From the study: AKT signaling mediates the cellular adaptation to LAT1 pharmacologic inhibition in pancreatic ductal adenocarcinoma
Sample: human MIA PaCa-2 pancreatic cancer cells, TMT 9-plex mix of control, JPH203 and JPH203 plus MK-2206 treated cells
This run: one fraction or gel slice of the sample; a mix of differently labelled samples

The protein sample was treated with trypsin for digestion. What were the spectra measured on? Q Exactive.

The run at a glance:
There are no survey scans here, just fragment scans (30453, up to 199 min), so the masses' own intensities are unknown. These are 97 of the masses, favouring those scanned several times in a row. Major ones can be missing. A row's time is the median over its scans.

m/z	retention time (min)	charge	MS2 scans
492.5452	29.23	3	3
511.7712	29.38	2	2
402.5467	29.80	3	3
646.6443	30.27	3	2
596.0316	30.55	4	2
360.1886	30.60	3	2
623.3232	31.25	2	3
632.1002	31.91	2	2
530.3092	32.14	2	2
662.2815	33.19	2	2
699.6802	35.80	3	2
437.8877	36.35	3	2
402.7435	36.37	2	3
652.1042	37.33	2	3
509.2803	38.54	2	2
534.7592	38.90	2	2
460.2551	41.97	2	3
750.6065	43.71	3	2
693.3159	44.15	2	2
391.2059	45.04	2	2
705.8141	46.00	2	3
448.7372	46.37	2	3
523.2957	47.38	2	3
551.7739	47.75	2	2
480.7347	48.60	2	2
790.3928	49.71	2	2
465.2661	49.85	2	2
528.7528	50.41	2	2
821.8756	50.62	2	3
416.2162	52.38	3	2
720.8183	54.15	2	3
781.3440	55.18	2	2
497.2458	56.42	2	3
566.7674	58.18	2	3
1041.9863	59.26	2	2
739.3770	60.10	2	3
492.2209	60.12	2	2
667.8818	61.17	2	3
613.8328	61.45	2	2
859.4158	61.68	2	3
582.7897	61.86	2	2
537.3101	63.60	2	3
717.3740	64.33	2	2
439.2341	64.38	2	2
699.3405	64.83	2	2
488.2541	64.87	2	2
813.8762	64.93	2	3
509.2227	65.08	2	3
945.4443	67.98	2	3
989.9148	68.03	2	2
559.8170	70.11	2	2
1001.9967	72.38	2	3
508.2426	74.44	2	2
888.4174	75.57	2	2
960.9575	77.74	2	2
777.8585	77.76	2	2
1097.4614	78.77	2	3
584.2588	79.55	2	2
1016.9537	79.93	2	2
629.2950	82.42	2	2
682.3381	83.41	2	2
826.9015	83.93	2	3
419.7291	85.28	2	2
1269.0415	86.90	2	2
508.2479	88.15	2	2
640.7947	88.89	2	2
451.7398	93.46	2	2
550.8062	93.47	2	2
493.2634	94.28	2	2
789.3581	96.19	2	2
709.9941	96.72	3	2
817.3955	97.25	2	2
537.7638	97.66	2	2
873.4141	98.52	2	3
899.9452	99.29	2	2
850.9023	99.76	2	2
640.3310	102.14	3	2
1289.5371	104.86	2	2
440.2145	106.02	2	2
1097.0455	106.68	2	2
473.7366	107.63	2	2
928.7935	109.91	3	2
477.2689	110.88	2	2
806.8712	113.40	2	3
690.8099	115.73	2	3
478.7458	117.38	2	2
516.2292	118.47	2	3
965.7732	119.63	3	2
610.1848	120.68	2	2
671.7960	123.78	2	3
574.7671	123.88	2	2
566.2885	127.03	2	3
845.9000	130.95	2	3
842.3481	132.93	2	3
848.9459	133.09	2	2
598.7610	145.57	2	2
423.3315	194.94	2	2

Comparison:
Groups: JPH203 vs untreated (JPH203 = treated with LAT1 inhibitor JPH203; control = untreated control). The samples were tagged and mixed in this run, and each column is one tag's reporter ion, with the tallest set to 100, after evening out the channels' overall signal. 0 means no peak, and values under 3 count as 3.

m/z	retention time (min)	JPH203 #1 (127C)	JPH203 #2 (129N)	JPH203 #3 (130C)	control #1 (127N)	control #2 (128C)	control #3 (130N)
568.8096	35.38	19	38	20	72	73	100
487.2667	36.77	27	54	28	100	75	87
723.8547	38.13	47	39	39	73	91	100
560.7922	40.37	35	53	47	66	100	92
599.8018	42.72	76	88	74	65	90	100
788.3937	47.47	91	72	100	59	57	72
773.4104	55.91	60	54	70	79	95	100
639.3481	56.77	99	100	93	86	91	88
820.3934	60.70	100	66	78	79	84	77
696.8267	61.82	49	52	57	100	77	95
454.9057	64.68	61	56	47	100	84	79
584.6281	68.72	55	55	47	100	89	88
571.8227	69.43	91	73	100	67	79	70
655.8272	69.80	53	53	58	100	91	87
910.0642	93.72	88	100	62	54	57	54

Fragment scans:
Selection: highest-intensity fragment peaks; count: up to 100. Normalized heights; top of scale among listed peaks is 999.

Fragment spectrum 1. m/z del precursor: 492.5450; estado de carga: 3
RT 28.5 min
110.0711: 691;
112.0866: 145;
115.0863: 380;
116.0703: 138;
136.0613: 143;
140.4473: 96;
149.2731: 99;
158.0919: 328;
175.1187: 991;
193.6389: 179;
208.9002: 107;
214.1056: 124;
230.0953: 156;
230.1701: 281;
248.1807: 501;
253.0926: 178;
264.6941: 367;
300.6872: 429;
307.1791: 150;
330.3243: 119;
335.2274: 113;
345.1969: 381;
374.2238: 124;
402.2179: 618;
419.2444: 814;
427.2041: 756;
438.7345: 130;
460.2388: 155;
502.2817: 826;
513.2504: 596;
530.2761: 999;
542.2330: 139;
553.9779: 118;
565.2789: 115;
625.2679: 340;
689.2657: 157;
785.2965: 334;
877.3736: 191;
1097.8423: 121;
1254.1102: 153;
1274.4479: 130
Shortlist:
* (+229.16)-DGQPC(+57.02)M(+15.99)DHDR [99%]
Assignments:
110.07,immonium H
112.09,immonium R-NH3
158.09,y1-NH3
175.12,y1
214.11,y3²⁺
230.17,intact tag
253.09,int. DH
345.20,b1
374.22,a2
402.22,b2
427.20,y3
502.28,a3
513.25,b3-NH3
530.28,b3
542.23,y4
625.27,y5-CH4SO
689.27,y5
785.30,y6-CH4SO

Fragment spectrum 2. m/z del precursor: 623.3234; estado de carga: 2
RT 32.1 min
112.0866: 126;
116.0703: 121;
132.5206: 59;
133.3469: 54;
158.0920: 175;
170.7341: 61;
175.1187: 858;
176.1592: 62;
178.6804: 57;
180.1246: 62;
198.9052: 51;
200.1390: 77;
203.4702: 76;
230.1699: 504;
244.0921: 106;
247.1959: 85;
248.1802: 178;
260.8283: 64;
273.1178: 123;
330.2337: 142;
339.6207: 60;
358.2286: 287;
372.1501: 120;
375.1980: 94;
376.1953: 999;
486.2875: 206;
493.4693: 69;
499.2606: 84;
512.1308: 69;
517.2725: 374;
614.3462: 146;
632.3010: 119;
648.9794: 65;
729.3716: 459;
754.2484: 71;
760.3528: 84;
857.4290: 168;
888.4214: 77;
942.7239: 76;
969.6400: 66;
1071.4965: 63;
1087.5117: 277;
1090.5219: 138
Shortlist:
* (+229.16)-QQQDQVDR [99%]
Assignments:
112.09,immonium R-NH3
158.09,y1-NH3
175.12,y1
230.17,intact tag
244.09,int. QD
273.12,y2-NH3
330.23,a1
358.23,b1
372.15,int. QQD
486.29,b2
499.26,y4-H2O
517.27,y4
614.35,b3
632.30,y5
729.37,b4
760.35,y6
857.43,b5
888.42,y7

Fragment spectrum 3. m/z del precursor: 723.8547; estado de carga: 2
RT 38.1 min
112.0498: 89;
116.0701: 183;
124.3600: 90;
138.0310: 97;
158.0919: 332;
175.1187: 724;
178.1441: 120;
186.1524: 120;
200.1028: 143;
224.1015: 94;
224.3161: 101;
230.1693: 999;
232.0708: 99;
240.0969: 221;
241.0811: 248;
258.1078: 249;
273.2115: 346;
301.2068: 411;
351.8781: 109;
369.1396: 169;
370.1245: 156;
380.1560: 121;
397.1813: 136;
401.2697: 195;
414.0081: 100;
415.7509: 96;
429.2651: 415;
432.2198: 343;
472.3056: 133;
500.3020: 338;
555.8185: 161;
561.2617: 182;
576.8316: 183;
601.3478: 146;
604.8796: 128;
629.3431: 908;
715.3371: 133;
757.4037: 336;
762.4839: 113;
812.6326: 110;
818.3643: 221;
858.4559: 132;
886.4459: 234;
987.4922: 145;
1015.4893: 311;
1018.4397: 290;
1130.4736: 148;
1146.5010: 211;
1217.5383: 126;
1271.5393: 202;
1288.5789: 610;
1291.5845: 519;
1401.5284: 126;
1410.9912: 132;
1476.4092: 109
Shortlist:
* (+229.16)-AQAEQEEQER [99%]
Assignments:
158.09,y1-NH3
175.12,y1
200.10,int. QA
230.17,intact tag
240.10,int. EQ-H2O
258.11,int. EQ
273.21,a1
301.21,b1
401.27,a2
429.27,b2
432.22,y3
472.31,a3
500.30,b3
561.26,y4
601.35,a4
629.34,b4
715.34,precursor-NH3²⁺
757.40,b5
818.36,y6
858.46,a6
886.45,b6
987.49,a7
1015.49,b7
1018.44,y8
1146.50,y9

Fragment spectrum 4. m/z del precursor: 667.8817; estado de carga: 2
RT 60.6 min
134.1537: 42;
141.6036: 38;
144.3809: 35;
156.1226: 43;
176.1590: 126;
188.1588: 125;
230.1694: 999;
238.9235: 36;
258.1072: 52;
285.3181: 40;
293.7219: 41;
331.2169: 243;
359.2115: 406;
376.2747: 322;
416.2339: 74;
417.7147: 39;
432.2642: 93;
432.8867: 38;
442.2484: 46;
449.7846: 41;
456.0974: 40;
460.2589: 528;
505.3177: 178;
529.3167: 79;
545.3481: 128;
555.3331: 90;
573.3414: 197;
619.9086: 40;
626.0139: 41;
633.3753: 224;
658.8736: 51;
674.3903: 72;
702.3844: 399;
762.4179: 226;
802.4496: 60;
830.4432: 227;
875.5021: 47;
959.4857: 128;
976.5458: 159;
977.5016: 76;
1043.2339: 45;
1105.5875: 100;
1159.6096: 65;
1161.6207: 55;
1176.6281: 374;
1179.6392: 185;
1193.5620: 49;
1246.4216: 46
Shortlist:
* (+229.16)-ETIEQEK(+229.16) [99%]
Assignments:
230.17,intact tag
258.11,int. EQ
331.22,a1
359.21,b1
376.27,y1
432.26,a2
442.25,b2-H2O
460.26,b2
505.32,y2
545.35,a3
555.33,b3-H2O
573.34,b3
633.38,y3
658.87,precursor-H2O²⁺
674.39,a4
702.38,b4
762.42,y4
802.45,a5
830.44,b5
875.50,y5
959.49,b6
976.55,y6

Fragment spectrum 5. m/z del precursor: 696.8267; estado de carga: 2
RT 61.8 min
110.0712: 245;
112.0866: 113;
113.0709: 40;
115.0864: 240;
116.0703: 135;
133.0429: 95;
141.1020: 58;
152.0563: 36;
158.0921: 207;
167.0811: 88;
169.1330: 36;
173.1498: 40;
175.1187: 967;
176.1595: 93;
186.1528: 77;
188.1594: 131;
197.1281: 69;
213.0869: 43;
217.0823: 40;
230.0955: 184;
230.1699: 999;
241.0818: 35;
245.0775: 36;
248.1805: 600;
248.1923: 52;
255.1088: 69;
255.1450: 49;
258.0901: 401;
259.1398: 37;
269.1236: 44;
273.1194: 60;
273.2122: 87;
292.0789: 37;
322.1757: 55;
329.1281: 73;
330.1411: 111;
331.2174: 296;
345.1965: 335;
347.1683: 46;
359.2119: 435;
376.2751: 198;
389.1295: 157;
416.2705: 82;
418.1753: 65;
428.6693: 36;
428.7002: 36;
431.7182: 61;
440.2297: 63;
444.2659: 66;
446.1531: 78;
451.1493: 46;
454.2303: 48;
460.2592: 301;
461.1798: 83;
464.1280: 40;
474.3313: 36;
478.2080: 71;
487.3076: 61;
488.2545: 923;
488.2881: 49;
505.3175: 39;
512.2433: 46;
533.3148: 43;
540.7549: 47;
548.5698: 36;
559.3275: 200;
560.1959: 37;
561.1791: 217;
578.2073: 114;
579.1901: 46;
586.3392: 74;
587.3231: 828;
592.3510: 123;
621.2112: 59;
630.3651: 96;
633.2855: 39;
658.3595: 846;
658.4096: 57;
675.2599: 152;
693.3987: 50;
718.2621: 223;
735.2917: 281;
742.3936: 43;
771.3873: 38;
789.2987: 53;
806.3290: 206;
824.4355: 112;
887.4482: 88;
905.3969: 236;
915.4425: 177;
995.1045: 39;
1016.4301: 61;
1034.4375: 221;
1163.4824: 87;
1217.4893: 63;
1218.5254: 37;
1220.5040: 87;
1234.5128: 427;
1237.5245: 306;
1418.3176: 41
Shortlist:
* (+229.16)-EEVAPC(+57.02)MGDR [99%]
Assignments:
112.09,immonium R-NH3
133.04,immonium C(cam)
158.09,y1-NH3
175.12,y1
230.10,int. PC(+57.02)-CO
230.17,intact tag
258.09,int. PC(+57.02)
273.12,y2-NH3
292.08,int. C(+57.02)M
329.13,int. APC(+57.02)
330.14,y3-NH3
331.22,a1
347.17,y3
359.21,b1
389.13,int. PC(+57.02)M
446.15,int. PC(+57.02)MG
460.26,a2
461.18,y4-NH3
464.13,int. C(+57.02)MGD
478.21,y4
488.25,b2
559.33,a3
561.18,int. PC(+57.02)MGD
587.32,b3
621.21,y5-NH3
630.37,a4
658.36,b4
718.26,y6-NH3
735.29,y6
789.30,y7-NH3
806.33,y7
887.45,a6
905.40,y8
915.44,b6
1016.43,y9-H2O
1034.44,y9
1218.53,b9

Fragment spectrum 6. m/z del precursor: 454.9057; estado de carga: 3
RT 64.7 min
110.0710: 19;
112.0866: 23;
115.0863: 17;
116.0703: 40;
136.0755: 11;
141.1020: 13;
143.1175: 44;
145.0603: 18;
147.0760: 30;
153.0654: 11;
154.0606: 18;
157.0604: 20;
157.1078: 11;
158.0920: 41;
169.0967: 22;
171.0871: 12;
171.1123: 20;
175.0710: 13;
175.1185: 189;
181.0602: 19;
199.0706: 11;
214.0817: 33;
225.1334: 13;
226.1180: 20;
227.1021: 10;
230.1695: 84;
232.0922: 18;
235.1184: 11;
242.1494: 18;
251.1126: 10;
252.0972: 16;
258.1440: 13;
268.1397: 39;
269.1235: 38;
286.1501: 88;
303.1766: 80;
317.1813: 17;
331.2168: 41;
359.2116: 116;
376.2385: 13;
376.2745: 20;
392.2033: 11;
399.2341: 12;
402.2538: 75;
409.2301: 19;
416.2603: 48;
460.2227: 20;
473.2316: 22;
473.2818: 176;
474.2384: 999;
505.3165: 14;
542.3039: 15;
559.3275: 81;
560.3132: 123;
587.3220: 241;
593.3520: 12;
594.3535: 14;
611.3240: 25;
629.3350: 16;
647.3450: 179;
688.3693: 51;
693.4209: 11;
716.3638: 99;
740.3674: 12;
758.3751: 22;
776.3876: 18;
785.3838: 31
Shortlist:
* (+229.16)-EDLESSGLQR [99%]
Assignments:
112.09,immonium R-NH3
143.12,int. GL-CO
145.06,int. SG
147.08,int. SS-CO
157.06,int. SS-H2O
157.11,y1-H2O
158.09,y1-NH3
171.11,int. GL
175.07,int. SS
175.12,y1
214.08,int. SSG-H2O
230.17,intact tag
232.09,int. SSG
242.15,int. LQ
258.14,int. SGL
286.15,y2-NH3
303.18,y2
331.22,a1
359.21,b1
399.23,y3-NH3
416.26,y3
473.28,y4
474.24,b2
542.30,y5-H2O
559.33,a3
560.31,y5
587.32,b3
629.34,y6-H2O
647.35,y6
688.37,a4
716.36,b4
758.38,y7-H2O
776.39,y7
785.38,b5-H2O

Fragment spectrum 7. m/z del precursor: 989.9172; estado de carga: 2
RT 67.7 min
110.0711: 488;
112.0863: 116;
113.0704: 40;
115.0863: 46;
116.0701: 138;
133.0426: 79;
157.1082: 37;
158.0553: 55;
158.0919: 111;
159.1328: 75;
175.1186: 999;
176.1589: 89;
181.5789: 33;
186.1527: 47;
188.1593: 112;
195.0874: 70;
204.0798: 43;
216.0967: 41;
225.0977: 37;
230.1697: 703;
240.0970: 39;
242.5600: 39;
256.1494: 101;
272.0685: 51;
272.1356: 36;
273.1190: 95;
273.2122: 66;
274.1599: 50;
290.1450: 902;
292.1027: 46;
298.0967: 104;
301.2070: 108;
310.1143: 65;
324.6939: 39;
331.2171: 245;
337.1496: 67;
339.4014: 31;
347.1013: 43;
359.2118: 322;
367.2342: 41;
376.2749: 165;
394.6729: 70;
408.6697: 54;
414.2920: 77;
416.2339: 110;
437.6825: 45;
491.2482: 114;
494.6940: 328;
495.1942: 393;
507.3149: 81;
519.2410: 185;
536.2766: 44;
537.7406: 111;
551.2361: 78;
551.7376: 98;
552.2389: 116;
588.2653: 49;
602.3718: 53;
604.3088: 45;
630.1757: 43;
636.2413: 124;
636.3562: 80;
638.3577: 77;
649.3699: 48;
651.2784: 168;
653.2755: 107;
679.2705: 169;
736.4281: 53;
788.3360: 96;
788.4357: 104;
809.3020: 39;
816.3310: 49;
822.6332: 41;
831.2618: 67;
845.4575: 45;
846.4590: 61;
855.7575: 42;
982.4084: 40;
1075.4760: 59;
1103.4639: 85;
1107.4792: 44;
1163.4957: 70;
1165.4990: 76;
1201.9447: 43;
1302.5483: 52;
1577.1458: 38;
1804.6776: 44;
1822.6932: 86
Shortlist:
* (+229.16)-EC(+57.02)C(+57.02)HGDLLEC(+57.02)ADDR [99%]
Assignments:
110.07,immonium H
112.09,immonium R-NH3
133.04,immonium C(cam)
157.11,y1-H2O
158.09,y1-NH3
175.12,y1
195.09,int. HG
230.17,intact tag
272.14,y2-H2O
273.12,y2-NH3
290.15,y2
298.10,int. C(+57.02)H
310.11,int. HGD
331.22,a1
347.10,int. C(+57.02)AD
359.21,b1
491.25,a2
519.24,b2
551.24,b7²⁺
551.74,b7²⁺ iso1
552.24,b7²⁺ iso2
636.24,y5
651.28,a3
679.27,b3
788.34,a4
816.33,b4
1163.50,y10

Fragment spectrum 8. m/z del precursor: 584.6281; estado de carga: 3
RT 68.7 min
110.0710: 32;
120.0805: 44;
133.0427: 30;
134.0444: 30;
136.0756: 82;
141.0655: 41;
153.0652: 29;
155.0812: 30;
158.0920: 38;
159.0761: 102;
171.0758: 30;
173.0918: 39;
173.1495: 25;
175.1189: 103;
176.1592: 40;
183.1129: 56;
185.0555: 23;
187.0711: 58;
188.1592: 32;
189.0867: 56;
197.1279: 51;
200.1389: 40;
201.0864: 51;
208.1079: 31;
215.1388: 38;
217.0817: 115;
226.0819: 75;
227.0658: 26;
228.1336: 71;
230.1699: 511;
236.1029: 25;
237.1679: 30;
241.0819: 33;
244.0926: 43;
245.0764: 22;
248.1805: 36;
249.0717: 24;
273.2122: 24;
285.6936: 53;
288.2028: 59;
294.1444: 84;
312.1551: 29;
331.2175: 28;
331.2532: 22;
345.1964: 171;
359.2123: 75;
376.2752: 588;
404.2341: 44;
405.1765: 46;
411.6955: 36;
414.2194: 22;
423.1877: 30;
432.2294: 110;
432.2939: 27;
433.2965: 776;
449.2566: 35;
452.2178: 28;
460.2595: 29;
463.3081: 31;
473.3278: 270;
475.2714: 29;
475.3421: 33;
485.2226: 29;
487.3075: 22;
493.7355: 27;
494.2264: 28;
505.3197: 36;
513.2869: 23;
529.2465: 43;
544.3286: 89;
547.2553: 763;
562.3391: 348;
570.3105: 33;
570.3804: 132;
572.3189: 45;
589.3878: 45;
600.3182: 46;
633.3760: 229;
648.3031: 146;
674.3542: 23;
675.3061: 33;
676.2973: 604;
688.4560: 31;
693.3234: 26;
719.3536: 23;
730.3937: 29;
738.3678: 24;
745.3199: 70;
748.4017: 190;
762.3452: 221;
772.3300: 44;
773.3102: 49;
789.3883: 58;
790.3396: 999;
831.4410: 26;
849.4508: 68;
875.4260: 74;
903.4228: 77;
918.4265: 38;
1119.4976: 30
Shortlist:
* (+229.16)-DSDENLTDAEGK(+229.16) [99%]
Assignments:
159.08,int. DA-CO
173.09,int. AE-CO
187.07,int. DA
189.09,int. TD-CO
197.13,int. LT-H2O
200.14,int. NL-CO
201.09,int. AE
215.14,int. LT
217.08,int. TD
226.08,int. EN-H2O
227.07,int. DE-H2O
228.13,int. NL
230.17,intact tag
244.09,int. EN
245.08,int. DE
345.20,b1
376.28,y1
404.23,a2
414.22,b2-H2O
432.23,b2
433.30,y2
529.25,b3-H2O
544.33,y3-H2O
547.26,b3
562.34,y3
633.38,y4
648.30,a4
676.30,b4
730.39,y5-H2O
748.40,y5
762.35,a5
772.33,b5-H2O
773.31,b5-NH3
790.34,b5
831.44,y6-H2O
849.45,y6
875.43,a6
903.42,b6
1119.50,b8

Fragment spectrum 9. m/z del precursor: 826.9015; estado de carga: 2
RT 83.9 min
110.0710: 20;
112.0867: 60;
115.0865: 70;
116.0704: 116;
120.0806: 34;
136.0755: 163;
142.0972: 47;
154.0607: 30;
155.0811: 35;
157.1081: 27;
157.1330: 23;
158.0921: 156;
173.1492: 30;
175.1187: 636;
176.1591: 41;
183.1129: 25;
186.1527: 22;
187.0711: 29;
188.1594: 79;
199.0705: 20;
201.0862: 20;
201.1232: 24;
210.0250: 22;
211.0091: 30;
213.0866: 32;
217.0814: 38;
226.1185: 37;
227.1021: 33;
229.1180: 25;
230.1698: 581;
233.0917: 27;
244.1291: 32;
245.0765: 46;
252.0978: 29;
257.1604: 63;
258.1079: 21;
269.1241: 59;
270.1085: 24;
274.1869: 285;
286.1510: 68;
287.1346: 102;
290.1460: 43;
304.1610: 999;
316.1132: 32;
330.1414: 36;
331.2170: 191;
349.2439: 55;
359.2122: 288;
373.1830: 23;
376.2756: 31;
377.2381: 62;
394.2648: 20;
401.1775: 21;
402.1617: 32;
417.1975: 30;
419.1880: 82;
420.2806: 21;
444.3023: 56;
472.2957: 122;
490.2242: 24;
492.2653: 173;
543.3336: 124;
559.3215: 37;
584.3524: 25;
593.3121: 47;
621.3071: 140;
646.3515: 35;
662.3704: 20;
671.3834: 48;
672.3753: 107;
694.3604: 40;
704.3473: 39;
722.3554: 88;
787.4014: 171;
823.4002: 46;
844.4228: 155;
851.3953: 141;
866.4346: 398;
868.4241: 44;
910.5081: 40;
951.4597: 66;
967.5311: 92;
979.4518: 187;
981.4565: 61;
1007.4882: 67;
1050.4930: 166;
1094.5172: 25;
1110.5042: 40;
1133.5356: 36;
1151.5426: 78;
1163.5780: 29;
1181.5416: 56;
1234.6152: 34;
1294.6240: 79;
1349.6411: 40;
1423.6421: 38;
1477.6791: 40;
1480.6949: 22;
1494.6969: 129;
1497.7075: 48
Shortlist:
* (+229.16)-FDETEQALAN(+0.98)ER [99%]
Assignments:
112.09,immonium R-NH3
120.08,immonium F
157.11,y1-H2O
158.09,y1-NH3
175.12,y1
230.17,intact tag
286.15,y2-H2O
287.13,y2-NH3
304.16,y2
316.11,int. AN(+0.98)E
349.24,a1
377.24,b1
401.18,y3-H2O
402.16,y3-NH3
419.19,y3
490.22,y4
492.27,b2
593.31,a3
621.31,b3
694.36,a4
704.35,b4-H2O
722.36,b4
823.40,a5
851.40,b5
951.46,a6
979.45,b6
1050.49,b7
1163.58,b8
1234.62,b9
1349.64,b10

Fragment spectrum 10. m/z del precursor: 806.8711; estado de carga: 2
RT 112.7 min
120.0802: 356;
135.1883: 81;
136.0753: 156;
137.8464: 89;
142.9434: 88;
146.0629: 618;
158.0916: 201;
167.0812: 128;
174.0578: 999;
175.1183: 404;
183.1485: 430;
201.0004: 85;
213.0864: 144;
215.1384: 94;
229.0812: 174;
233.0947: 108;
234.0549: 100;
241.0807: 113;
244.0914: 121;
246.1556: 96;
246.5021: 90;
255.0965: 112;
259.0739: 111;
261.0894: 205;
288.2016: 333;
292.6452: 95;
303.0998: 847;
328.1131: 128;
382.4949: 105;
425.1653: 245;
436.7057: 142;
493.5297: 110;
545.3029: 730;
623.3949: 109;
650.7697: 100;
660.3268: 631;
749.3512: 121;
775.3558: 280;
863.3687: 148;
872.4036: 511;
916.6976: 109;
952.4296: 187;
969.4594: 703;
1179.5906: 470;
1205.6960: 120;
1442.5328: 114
Shortlist:
* (+42.01)-MEMPLPPDDQELR [99%]
Assignments:
146.06,a1
158.09,y1-NH3
174.06,b1
175.12,y1
213.09,int. PD
233.09,int. EM-CO
244.09,int. DQ
261.09,int. EM
288.20,y2
303.10,b2
328.11,int. PDD
425.17,int. PPDD
436.71,y7²⁺
545.30,y4
660.33,y5
775.36,y6
872.40,y7
952.43,y8-NH3
969.46,y8
1179.59,y10

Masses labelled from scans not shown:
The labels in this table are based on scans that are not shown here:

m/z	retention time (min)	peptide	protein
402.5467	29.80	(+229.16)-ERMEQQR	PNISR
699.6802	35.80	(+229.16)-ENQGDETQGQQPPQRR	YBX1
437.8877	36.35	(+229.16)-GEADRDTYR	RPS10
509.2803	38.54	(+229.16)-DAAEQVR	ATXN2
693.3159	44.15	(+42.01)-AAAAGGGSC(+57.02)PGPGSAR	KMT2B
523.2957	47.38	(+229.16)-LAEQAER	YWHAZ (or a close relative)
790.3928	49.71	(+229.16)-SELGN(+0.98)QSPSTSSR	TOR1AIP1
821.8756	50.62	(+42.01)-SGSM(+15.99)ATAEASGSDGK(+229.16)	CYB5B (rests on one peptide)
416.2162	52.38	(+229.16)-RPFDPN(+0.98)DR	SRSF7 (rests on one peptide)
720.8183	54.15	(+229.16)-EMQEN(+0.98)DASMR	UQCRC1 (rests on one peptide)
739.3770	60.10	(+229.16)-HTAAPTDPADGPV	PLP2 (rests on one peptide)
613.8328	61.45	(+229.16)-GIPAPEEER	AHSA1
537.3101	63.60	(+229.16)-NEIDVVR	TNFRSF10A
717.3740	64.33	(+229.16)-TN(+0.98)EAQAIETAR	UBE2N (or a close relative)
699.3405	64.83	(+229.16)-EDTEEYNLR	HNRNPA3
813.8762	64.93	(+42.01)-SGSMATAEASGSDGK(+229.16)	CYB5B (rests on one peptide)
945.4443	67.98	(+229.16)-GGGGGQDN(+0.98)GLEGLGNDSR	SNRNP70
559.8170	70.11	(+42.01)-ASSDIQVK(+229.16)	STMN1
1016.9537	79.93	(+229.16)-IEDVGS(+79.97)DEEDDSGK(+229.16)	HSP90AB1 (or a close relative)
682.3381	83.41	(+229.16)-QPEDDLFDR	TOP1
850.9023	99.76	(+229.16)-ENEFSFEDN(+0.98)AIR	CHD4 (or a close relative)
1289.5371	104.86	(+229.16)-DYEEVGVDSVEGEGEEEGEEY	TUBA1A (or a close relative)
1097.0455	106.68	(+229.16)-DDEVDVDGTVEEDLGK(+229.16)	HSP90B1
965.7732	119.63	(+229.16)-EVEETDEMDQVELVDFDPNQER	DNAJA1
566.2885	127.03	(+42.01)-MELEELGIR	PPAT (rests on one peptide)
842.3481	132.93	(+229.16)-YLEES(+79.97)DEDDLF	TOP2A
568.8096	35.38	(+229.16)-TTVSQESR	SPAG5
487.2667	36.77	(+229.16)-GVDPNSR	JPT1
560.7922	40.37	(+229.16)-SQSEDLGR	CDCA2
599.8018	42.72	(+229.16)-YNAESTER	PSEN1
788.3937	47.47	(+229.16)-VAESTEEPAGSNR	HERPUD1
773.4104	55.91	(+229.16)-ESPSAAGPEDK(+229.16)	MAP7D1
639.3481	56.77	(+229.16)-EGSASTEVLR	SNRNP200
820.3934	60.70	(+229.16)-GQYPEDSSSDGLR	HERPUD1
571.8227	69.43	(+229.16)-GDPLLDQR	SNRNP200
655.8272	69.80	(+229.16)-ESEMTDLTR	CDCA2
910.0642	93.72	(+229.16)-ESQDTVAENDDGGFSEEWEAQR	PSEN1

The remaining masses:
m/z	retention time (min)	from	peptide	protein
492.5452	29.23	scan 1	(+229.16)-DGQPC(+57.02)M(+15.99)DHDR	LARS1
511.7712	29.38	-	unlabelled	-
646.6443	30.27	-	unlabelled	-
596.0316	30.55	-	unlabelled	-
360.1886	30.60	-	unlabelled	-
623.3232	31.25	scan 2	(+229.16)-QQQDQVDR	NONO
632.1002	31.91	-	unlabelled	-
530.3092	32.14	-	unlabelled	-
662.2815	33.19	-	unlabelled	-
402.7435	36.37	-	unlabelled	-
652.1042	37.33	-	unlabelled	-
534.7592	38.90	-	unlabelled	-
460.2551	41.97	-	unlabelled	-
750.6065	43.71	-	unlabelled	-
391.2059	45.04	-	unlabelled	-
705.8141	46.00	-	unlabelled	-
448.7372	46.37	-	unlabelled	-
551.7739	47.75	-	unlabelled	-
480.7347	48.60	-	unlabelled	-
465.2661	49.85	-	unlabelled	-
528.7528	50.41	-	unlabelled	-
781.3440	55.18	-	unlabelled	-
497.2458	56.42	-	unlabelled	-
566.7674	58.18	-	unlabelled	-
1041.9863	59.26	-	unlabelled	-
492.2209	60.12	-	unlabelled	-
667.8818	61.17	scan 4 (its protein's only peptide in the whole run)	(+229.16)-ETIEQEK(+229.16)	TMSB4X (or a close relative) (rests on one peptide)
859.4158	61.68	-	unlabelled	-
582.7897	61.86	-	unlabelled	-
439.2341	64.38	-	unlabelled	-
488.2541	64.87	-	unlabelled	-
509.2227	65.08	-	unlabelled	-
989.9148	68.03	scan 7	(+229.16)-EC(+57.02)C(+57.02)HGDLLEC(+57.02)ADDR	ALB of Bos taurus, a contaminant
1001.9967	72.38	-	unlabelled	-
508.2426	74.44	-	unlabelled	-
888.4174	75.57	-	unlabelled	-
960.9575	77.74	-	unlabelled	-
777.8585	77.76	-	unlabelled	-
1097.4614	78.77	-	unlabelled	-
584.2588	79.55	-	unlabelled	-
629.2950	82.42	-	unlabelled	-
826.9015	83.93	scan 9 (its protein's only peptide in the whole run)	(+229.16)-FDETEQALAN(+0.98)ER	DDX46 (rests on one peptide)
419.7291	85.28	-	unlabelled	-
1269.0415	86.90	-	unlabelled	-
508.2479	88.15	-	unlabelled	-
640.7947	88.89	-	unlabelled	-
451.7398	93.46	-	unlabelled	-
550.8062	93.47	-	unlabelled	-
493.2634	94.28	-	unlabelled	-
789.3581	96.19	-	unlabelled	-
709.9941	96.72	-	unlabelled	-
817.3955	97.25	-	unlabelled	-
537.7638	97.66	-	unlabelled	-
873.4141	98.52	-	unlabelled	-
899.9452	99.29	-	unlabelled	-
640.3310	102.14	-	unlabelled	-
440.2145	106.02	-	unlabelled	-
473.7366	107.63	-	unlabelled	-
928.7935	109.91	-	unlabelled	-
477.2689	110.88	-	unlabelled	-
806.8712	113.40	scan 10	(+42.01)-MEMPLPPDDQELR	CHERP
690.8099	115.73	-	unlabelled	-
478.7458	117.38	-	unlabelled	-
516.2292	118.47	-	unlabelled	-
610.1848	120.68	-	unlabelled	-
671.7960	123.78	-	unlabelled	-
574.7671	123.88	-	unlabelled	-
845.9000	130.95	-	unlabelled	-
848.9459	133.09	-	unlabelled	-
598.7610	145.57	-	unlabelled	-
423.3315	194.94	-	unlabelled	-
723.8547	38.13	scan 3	(+229.16)-AQAEQEEQER	MAP7D1
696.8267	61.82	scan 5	(+229.16)-EEVAPC(+57.02)MGDR	SPAG5
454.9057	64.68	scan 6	(+229.16)-EDLESSGLQR	JPT1
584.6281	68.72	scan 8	(+229.16)-DSDENLTDAEGK(+229.16)	CDCA2

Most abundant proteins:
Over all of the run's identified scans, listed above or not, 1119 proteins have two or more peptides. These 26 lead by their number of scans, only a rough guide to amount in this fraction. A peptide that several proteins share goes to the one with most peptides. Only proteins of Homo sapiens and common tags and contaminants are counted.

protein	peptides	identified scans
Vimentin (VIM, P08670)	25	111
Plectin (PLEC, Q15149)	51	71
Eukaryotic translation initiation factor 3 subunit A (EIF3A, Q14152)	39	70
Heat shock protein HSP 90-beta (HSP90AB1, P08238)	15	58
Heat shock protein HSP 90-alpha (HSP90AA1, P07900)	13	46
Myosin-9 (MYH9, P35579)	24	42
Annexin A1 (ANXA1, P04083)	7	41
Prothymosin alpha (PTMA, P06454)	5	40
Lamin-B1 (LMNB1, P20700)	13	38
Heterogeneous nuclear ribonucleoprotein K (HNRNPK, P61978)	8	38
Prelamin-A/C (LMNA, P02545)	17	36
Nucleolin (NCL, P19338)	9	35
Endoplasmin (HSP90B1, P14625)	10	30
Keratin, type I cytoskeletal 18 (KRT18, P05783)	10	30
Nucleophosmin (NPM1, P06748)	10	26
Keratin, type II cytoskeletal 8 (KRT8, P05787)	10	25
Actin, cytoplasmic 1 (ACTB, P60709)	5	24
Myosin-10 (MYH10, P35580)	14	23
14-3-3 protein zeta/delta (YWHAZ, P63104)	5	23
Serine/arginine repetitive matrix protein 2 (SRRM2, Q9UQ35)	18	22
Calnexin (CANX, P27824)	9	22
Interleukin enhancer-binding factor 3 (ILF3, Q12906)	5	22
Annexin A2 (ANXA2, P07355)	5	22
SWI/SNF-related matrix-associated actin-dependent regulator of chromatin subfamily A member 5 (SMARCA5, O60264)	12	21
Isoform 2 of Tropomyosin alpha-3 chain (TPM3, P06753-2)	10	21
Heterogeneous nuclear ribonucleoproteins A2/B1 (HNRNPA2B1, P22626)	8	21

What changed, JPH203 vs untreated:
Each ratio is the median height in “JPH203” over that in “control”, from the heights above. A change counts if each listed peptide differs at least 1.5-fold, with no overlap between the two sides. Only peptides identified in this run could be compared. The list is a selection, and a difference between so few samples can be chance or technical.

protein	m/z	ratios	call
Homocysteine-responsive endoplasmic reticulum-resident ubiquitin-like domain member 1 protein (HERPUD1, Q15011)	788.3937, 820.3934	1.54, 0.99	not clearly different
Presenilin-1 (PSEN1, P49768)	910.0642, 599.8018	1.6, 0.84	not clearly different
U5 small nuclear ribonucleoprotein 200 kDa helicase (SNRNP200, O75643)	639.3481, 571.8227	1.1, 1.3	not clearly different
Cell division cycle-associated protein 2 (CDCA2, Q69YH5)	584.6281, 655.8272, 560.7922	0.62, 0.58, 0.51	less in JPH203
MAP7 domain-containing protein 1 (MAP7D1, Q3KQU3)	723.8547, 773.4104	0.43, 0.63	less in JPH203
Jupiter microtubule associated homolog 1 (JPT1, Q9UK76)	454.9057, 487.2667	0.667, 0.32	less in JPH203
Sperm-associated antigen 5 (SPAG5, Q96R06)	696.8267, 568.8096	0.55, 0.27	less in JPH203

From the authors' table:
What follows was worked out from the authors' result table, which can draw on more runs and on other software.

**Human MIA PaCa-2 pancreatic cancer cells: proteome change after the LAT1 inhibitor JPH203 [1-191 of 383]**

LAT1 (SLC7A5), paired with the heavy chain SLC3A2, imports leucine and other large neutral amino acids, and many tumours, including pancreatic cancer, rely on it. JPH203 is a selective LAT1 inhibitor. Here pancreatic cancer cells treated with JPH203 were compared with untreated cells.

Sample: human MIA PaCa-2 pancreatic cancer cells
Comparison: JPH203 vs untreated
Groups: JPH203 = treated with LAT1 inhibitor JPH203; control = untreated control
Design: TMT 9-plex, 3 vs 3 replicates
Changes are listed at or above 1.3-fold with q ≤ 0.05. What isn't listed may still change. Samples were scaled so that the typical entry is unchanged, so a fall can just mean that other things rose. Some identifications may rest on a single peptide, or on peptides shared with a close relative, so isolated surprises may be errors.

Of 6065 proteins compared, 137 were higher and 246 lower in “JPH203” than in “control”.

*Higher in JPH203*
gene,protein,fold change,consistent replicates,q
TRIB3,Tribbles homolog 3,2.6-fold,3/3,0.0003
SESN2,Sestrin-2,2-fold,3/3,0.007
SLC43A2,Large neutral amino acids transporter small subunit 4,1.9-fold,3/3,0.003
CENATAC,Centrosomal AT-AC splicing factor,1.8-fold,3/3,0.006
SLC7A11,Cystine/glutamate transporter,1.8-fold,3/3,0.001
NIBAN1,Protein Niban 1,1.8-fold,3/3,0.006
APOD,Apolipoprotein D,1.7-fold,3/3,0.001
SLC7A5,Large neutral amino acids transporter small subunit 1,1.7-fold,3/3,0.0003
JUNB,Transcription factor JunB,1.7-fold,3/3,0.002
TXNIP,Thioredoxin-interacting protein,1.7-fold,3/3,0.004
VGF,Neurosecretory protein VGF,1.6-fold,3/3,0.0009
MRM1,"rRNA methyltransferase 1, mitochondrial",1.6-fold,3/3,0.03
SLC43A1,Large neutral amino acids transporter small subunit 3,1.6-fold,3/3,0.004
SLC3A2,Amino acid transporter heavy chain SLC3A2,1.6-fold,3/3,8e-05
SLC1A4,Neutral amino acid transporter A,1.6-fold,3/3,0.0005
FOSL2,Fos-related antigen 2,1.6-fold,3/3,0.0004
PTP4A1,Protein tyrosine phosphatase type IVA 1,1.5-fold,3/3,0.0006
CENPA,Histone H3-like centromeric protein A,1.5-fold,3/3,0.01
NDUFB9,NADH dehydrogenase [ubiquinone] 1 beta subcomplex subunit 9,1.5-fold,3/3,0.01
NSA2,Ribosome biogenesis protein NSA2 homolog,1.5-fold,3/3,0.0001
JUN,Transcription factor Jun,1.5-fold,3/3,0.002
PCK2,"Phosphoenolpyruvate carboxykinase [GTP], mitochondrial",1.5-fold,3/3,0.0004
COX19,Cytochrome c oxidase assembly protein COX19,1.5-fold,3/3,0.0003
CLCN6,H(+)/Cl(-) exchange transporter 6,1.5-fold,3/3,0.02
POGLUT2,Protein O-glucosyltransferase 2,1.5-fold,3/3,0.03
ECI1,"Enoyl-CoA delta isomerase 1, mitochondrial",1.5-fold,3/3,0.0008
NARS2,Asparaginyl-tRNA synthetase,1.5-fold,3/3,0.001
RPUSD3,Mitochondrial mRNA pseudouridine synthase RPUSD3,1.5-fold,3/3,0.002
SGPL1,Sphingosine-1-phosphate lyase 1,1.4-fold,3/3,0.0002
DMAC2L,"ATP synthase subunit s, mitochondrial",1.4-fold,3/3,0.003
LIMA1,LIM domain and actin-binding protein 1,1.4-fold,3/3,0.003
NOP56,Nucleolar protein 56,1.4-fold,3/3,0.0003
SSBP1,"Single-stranded DNA-binding protein, mitochondrial",1.4-fold,3/3,0.0004
TAP1,Antigen peptide transporter 1,1.4-fold,3/3,0.01
EPHA2,Ephrin type-A receptor 2,1.4-fold,3/3,0.0004
NCR3LG1,Natural cytotoxicity triggering receptor 3 ligand 1,1.4-fold,3/3,0.01
CEBPB,CCAAT/enhancer-binding protein beta,1.4-fold,3/3,0.003
UGT2B17,UDP-glucuronosyltransferase 2B17,1.4-fold,3/3,0.001
SLC7A1,High affinity cationic amino acid transporter 1,1.4-fold,3/3,0.0001
H1-0,Histone H1.0,1.4-fold,3/3,0.0007
MT-ATP6,ATP synthase F(0) complex subunit a,1.4-fold,3/3,0.004
RCN1,Reticulocalbin-1,1.4-fold,3/3,0.0006
FBLL1,RNA 2'-O-methyltransferase FBLL1,1.4-fold,3/3,0.01
ZNF768,Zinc finger protein 768,1.4-fold,3/3,0.005
CCDC71L,Coiled-coil domain-containing protein 71L,1.4-fold,3/3,0.0004
OXLD1,Oxidoreductase-like domain-containing protein 1,1.4-fold,3/3,0.01
CCDC90B,"Coiled-coil domain-containing protein 90B, mitochondrial",1.4-fold,3/3,0.0008
ZFPL1,Zinc finger protein-like 1,1.4-fold,3/3,0.004
PLTP,Phospholipid transfer protein,1.4-fold,3/3,0.01
SUMF2,Inactive C-alpha-formylglycine-generating enzyme 2,1.4-fold,3/3,0.0004
TRPC1,Short transient receptor potential channel 1,1.4-fold,3/3,0.02
LMBRD2,G-protein coupled receptor-associated protein LMBRD2,1.4-fold,3/3,0.04
ZBTB21,Zinc finger and BTB domain-containing protein 21,1.4-fold,3/3,0.04
HSPA5,Endoplasmic reticulum chaperone BiP,1.4-fold,3/3,0.0002
SPRY4,Protein sprouty homolog 4,1.4-fold,3/3,0.0004
CORO7,Coronin-7,1.4-fold,3/3,0.0008
TMEM161B,Transmembrane protein 161B,1.4-fold,3/3,0.004
HYOU1,Hypoxia up-regulated protein 1,1.4-fold,3/3,0.0003
EPC1,Enhancer of polycomb homolog 1,1.4-fold,3/3,0.02
DPYSL5,Dihydropyrimidinase-related protein 5,1.4-fold,3/3,0.001
UQCRB,Cytochrome b-c1 complex subunit 7,1.4-fold,3/3,0.003
ITGA3,Integrin alpha-3,1.4-fold,3/3,0.0002
ITGB1,Integrin beta-1,1.4-fold,3/3,0.0003
GANAB,Neutral alpha-glucosidase AB,1.4-fold,3/3,0.002
CCDC59,Thyroid transcription factor 1-associated protein 26,1.4-fold,3/3,0.002
MTHFD2,"Bifunctional methylenetetrahydrofolate dehydrogenase/cyclohydrolase, mitochondrial",1.4-fold,3/3,0.0004
RALY,RNA-binding protein Raly,1.4-fold,3/3,0.03
NOP58,Nucleolar protein 58,1.4-fold,3/3,0.0006
PNPLA8,Calcium-independent phospholipase A2-gamma,1.4-fold,3/3,0.01
GAS6,Growth arrest-specific protein 6,1.4-fold,3/3,0.03
SURF6,Surfeit locus protein 6,1.4-fold,3/3,0.0004
DHRS7,Dehydrogenase/reductase SDR family member 7,1.4-fold,3/3,0.01
MIA2,Melanoma inhibitory activity protein 2,1.4-fold,3/3,0.0006
TIMM9,Mitochondrial import inner membrane translocase subunit Tim9,1.4-fold,3/3,0.0007
SEC61A1,Protein transport protein Sec61 subunit alpha isoform 1,1.4-fold,3/3,0.005
ZNF280C,Zinc finger protein 280C,1.3-fold,3/3,0.002
SNU13,NHP2-like protein 1,1.3-fold,3/3,0.001
GAR1,H/ACA ribonucleoprotein complex subunit 1,1.3-fold,3/3,0.0003
UTP11,Probable U3 small nucleolar RNA-associated protein 11,1.3-fold,3/3,0.0004
YIPF6,Protein YIPF6,1.3-fold,3/3,0.02
RSL1D1,Ribosomal L1 domain-containing protein 1,1.3-fold,3/3,0.0002
GPT2,Alanine aminotransferase 2,1.3-fold,3/3,0.002
RSL24D1,Probable ribosome biogenesis protein RLP24,1.3-fold,3/3,0.0004
ZRSR2,U2 small nuclear ribonucleoprotein auxiliary factor 35 kDa subunit-related protein 2,1.3-fold,3/3,0.04
FDX2,"Ferredoxin-2, mitochondrial",1.3-fold,3/3,0.006
LONP1,"Lon protease homolog, mitochondrial",1.3-fold,3/3,0.0003
ITPRIP,"Inositol 1,4,5-trisphosphate receptor-interacting protein",1.3-fold,3/3,0.005
DNAJC19,Mitochondrial import inner membrane translocase subunit TIM14,1.3-fold,3/3,0.002
ZKSCAN1,Zinc finger protein with KRAB and SCAN domains 1,1.3-fold,3/3,0.02
PPOX,Protoporphyrinogen oxidase,1.3-fold,3/3,0.03
CHTOP,Chromatin target of PRMT1 protein,1.3-fold,3/3,0.0002
GNL2,Nucleolar GTP-binding protein 2,1.3-fold,3/3,0.0002
RDH13,Retinol dehydrogenase 13,1.3-fold,3/3,0.005
RRP1,Ribosomal RNA processing protein 1 homolog A,1.3-fold,3/3,0.0003
SLC38A1,Sodium-coupled neutral amino acid symporter 1,1.3-fold,3/3,0.002

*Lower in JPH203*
gene name,name,fold change,consistent replicates,q
MAGED1,Melanoma-associated antigen D1,2.7-fold,3/3,0.002
MT2A,Metallothionein-2,2.7-fold,3/3,0.0004
AFAP1L2,Actin filament-associated protein 1-like 2,2.6-fold,3/3,0.01
CDC20,Cell division cycle protein 20 homolog,2.5-fold,3/3,0.0001
sp_UBE2C_HUMAN_,,2.5-fold,3/3,4e-05
CDKN3,Cyclin-dependent kinase inhibitor 3,2.3-fold,3/3,0.0005
MT1E,Metallothionein-1E,2.2-fold,3/3,0.0009
BUB1,Mitotic checkpoint serine/threonine-protein kinase BUB1,2.2-fold,3/3,0.0009
CKS1B,Cyclin-dependent kinases regulatory subunit 1,2.2-fold,3/3,0.0007
H3-4,Histone H3.1t,2.1-fold,3/3,0.01
HOXB7,Homeobox protein Hox-B7,2.1-fold,3/3,0.008
TK1,"Thymidine kinase, cytosolic",2.1-fold,3/3,6e-05
KIF20A,Kinesin-like protein KIF20A,2.1-fold,3/3,9e-05
ORC6,Origin recognition complex subunit 6,2.1-fold,3/3,0.0003
RRM2,Ribonucleoside-diphosphate reductase subunit M2,2-fold,3/3,5e-05
DNA2,DNA replication ATP-dependent helicase/nuclease DNA2,2-fold,3/3,0.008
PTTG1,Securin,2-fold,3/3,0.007
MIEF2,Mitochondrial dynamics protein MID49,1.9-fold,3/3,0.0001
UBE2T,Ubiquitin-conjugating enzyme E2 T,1.9-fold,3/3,0.0006
CCNB1,G2/mitotic-specific cyclin-B1,1.9-fold,3/3,4e-05
GTSE1,G2 and S phase-expressed protein 1,1.9-fold,3/3,0.003
KIAA1143,Uncharacterized protein KIAA1143,1.9-fold,3/3,0.003
PCLAF,PCNA-associated factor,1.9-fold,3/3,0.001
TYMS,Thymidylate synthase,1.9-fold,3/3,6e-05
MTFR1,Mitochondrial fission regulator 1,1.9-fold,3/3,0.03
RNF25,E3 ubiquitin-protein ligase RNF25,1.9-fold,3/3,0.05
PLK1,Serine/threonine-protein kinase PLK1,1.8-fold,3/3,0.001
AURKA,Aurora kinase A,1.8-fold,3/3,0.0007
NDC80,Kinetochore protein NDC80 homolog,1.8-fold,3/3,6e-05
CCDC77,Coiled-coil domain-containing protein 77,1.8-fold,3/3,0.004
DLGAP5,Disks large-associated protein 5,1.8-fold,3/3,0.0001
NUF2,Kinetochore protein Nuf2,1.8-fold,3/3,5e-05
SPAG5,Sperm-associated antigen 5,1.8-fold,3/3,0.0004
SAPCD2,Suppressor APC domain-containing protein 2,1.8-fold,3/3,0.02
RBP7,Retinoid-binding protein 7,1.8-fold,3/3,0.003
TMA7,Translation machinery-associated protein 7,1.8-fold,3/3,0.0002
sp_CASB_BOVIN_,,1.7-fold,3/3,0.006
KRBA1,Protein KRBA1,1.7-fold,3/3,0.008
EIF4EBP2,Eukaryotic translation initiation factor 4E-binding protein 2,1.7-fold,3/3,0.004
PANK1,Pantothenate kinase 1,1.7-fold,3/3,0.004
MASTL,Serine/threonine-protein kinase greatwall,1.7-fold,3/3,0.0006
ANLN,Anillin,1.7-fold,3/3,4e-05
TCF25,Ribosome quality control complex subunit TCF25,1.7-fold,3/3,0.001
PTMA,Prothymosin alpha,1.7-fold,3/3,0.008
GMNN,Geminin,1.7-fold,3/3,0.004
NLRP5,"NACHT, LRR and PYD domains-containing protein 5",1.7-fold,3/3,0.002
CEP55,Centrosomal protein of 55 kDa,1.7-fold,3/3,0.0003
KPNA2,Importin subunit alpha-1,1.7-fold,3/3,5e-05
MRFAP1,MORF4 family-associated protein 1,1.7-fold,3/3,0.006
MT1A,Metallothionein-1A,1.7-fold,3/3,0.002
POU6F2,"POU domain, class 6, transcription factor 2",1.7-fold,3/3,0.02
HELLS,Lymphoid-specific helicase,1.7-fold,3/3,9e-05
BUB1B,Mitotic checkpoint serine/threonine-protein kinase BUB1 beta,1.7-fold,3/3,0.0004
CDC25C,M-phase inducer phosphatase 3,1.7-fold,3/3,0.002
HSBP1,Heat shock factor-binding protein 1,1.6-fold,3/3,0.002
FAM83D,Protein FAM83D,1.6-fold,3/3,0.0002
KIF11,Kinesin-like protein KIF11,1.6-fold,3/3,4e-05
TUBAL3,Tubulin alpha chain-like 3,1.6-fold,3/3,0.002
CDCA2,Cell division cycle-associated protein 2,1.6-fold,3/3,0.0003
TCF3,Transcription factor E2-alpha,1.6-fold,3/3,0.003
SLBP,Histone RNA hairpin-binding protein,1.6-fold,3/3,0.005
CHKA,Choline kinase alpha,1.6-fold,3/3,0.0009
ZWINT,Outer kinetochore KNL1 complex subunit ZWINT,1.6-fold,3/3,0.002
KIF2C,Kinesin-like protein KIF2C,1.6-fold,3/3,0.0001
RPAP2,Putative RNA polymerase II subunit B1 CTD phosphatase RPAP2,1.6-fold,3/3,0.03
TMSB4X,Thymosin beta-4,1.6-fold,3/3,0.001
TRAFD1,TRAF-type zinc finger domain-containing protein 1,1.6-fold,3/3,0.0007
TSR3,18S rRNA aminocarboxypropyltransferase,1.6-fold,3/3,0.005
SSBP3,Single-stranded DNA-binding protein 3,1.6-fold,3/3,0.01
BTBD2,BTB/POZ domain-containing protein 2,1.6-fold,3/3,0.01
FANCI,Fanconi anemia group I protein,1.6-fold,3/3,0.0003
NRGN,Neurogranin,1.6-fold,3/3,0.01
LIX1L,LIX1-like protein,1.6-fold,3/3,0.0009
OIP5,Protein Mis18-beta,1.6-fold,3/3,0.03
SH3BP5L,SH3 domain-binding protein 5-like,1.6-fold,3/3,0.02
SPAG1,Sperm-associated antigen 1,1.6-fold,3/3,0.009
CCNA2,Cyclin-A2,1.6-fold,3/3,0.001
SHCBP1,SHC SH2 domain-binding protein 1,1.6-fold,3/3,0.0004
KIF15,Kinesin-like protein KIF15,1.6-fold,3/3,0.05
TACC3,Transforming acidic coiled-coil-containing protein 3,1.6-fold,3/3,0.0002
UHRF1,E3 ubiquitin-protein ligase UHRF1,1.6-fold,3/3,0.0003
WNK2,Serine/threonine-protein kinase WNK2,1.6-fold,3/3,0.02
NCAPG2,Condensin-2 complex subunit G2,1.6-fold,3/3,0.002
CEP85,Centrosomal protein of 85 kDa,1.5-fold,3/3,0.005
WDR11,WD repeat-containing protein 11,1.5-fold,3/3,0.002
CDK1,Cyclin-dependent kinase 1,1.5-fold,3/3,6e-05
PPIA,Peptidyl-prolyl cis-trans isomerase A,1.5-fold,3/3,0.004
TOP2A,DNA topoisomerase 2-alpha,1.5-fold,3/3,5e-05
CDK4,Cyclin-dependent kinase 4,1.5-fold,3/3,0.0007
HMCES,Abasic site processing protein HMCES,1.5-fold,3/3,9e-05
PBK,Lymphokine-activated killer T-cell-originated protein kinase,1.5-fold,3/3,5e-05
RTF2,Replication termination factor 2,1.5-fold,3/3,0.0008
ACD,Adrenocortical dysplasia protein homolog,1.5-fold,3/3,0.009
UCK2,Uridine-cytidine kinase 2,1.5-fold,3/3,0.001
COMMD9,COMM domain-containing protein 9,1.5-fold,3/3,0.04
ATP8B2,Phospholipid-transporting ATPase ID,1.5-fold,3/3,0.04

Among the increases are proteins of the integrated stress response to amino acid shortage, such as TRIB3 and sestrin-2. Several amino acid transporters also rise, including SLC7A11, SLC43A1/2, SLC1A4, and LAT1 itself with its partner SLC3A2. Many of the decreases are proteins of mitosis and DNA synthesis, such as CDC20, UBE2C, BUB1, PLK1, cyclin B1, RRM2, TK1 and thymidylate synthase, which points to slower proliferation.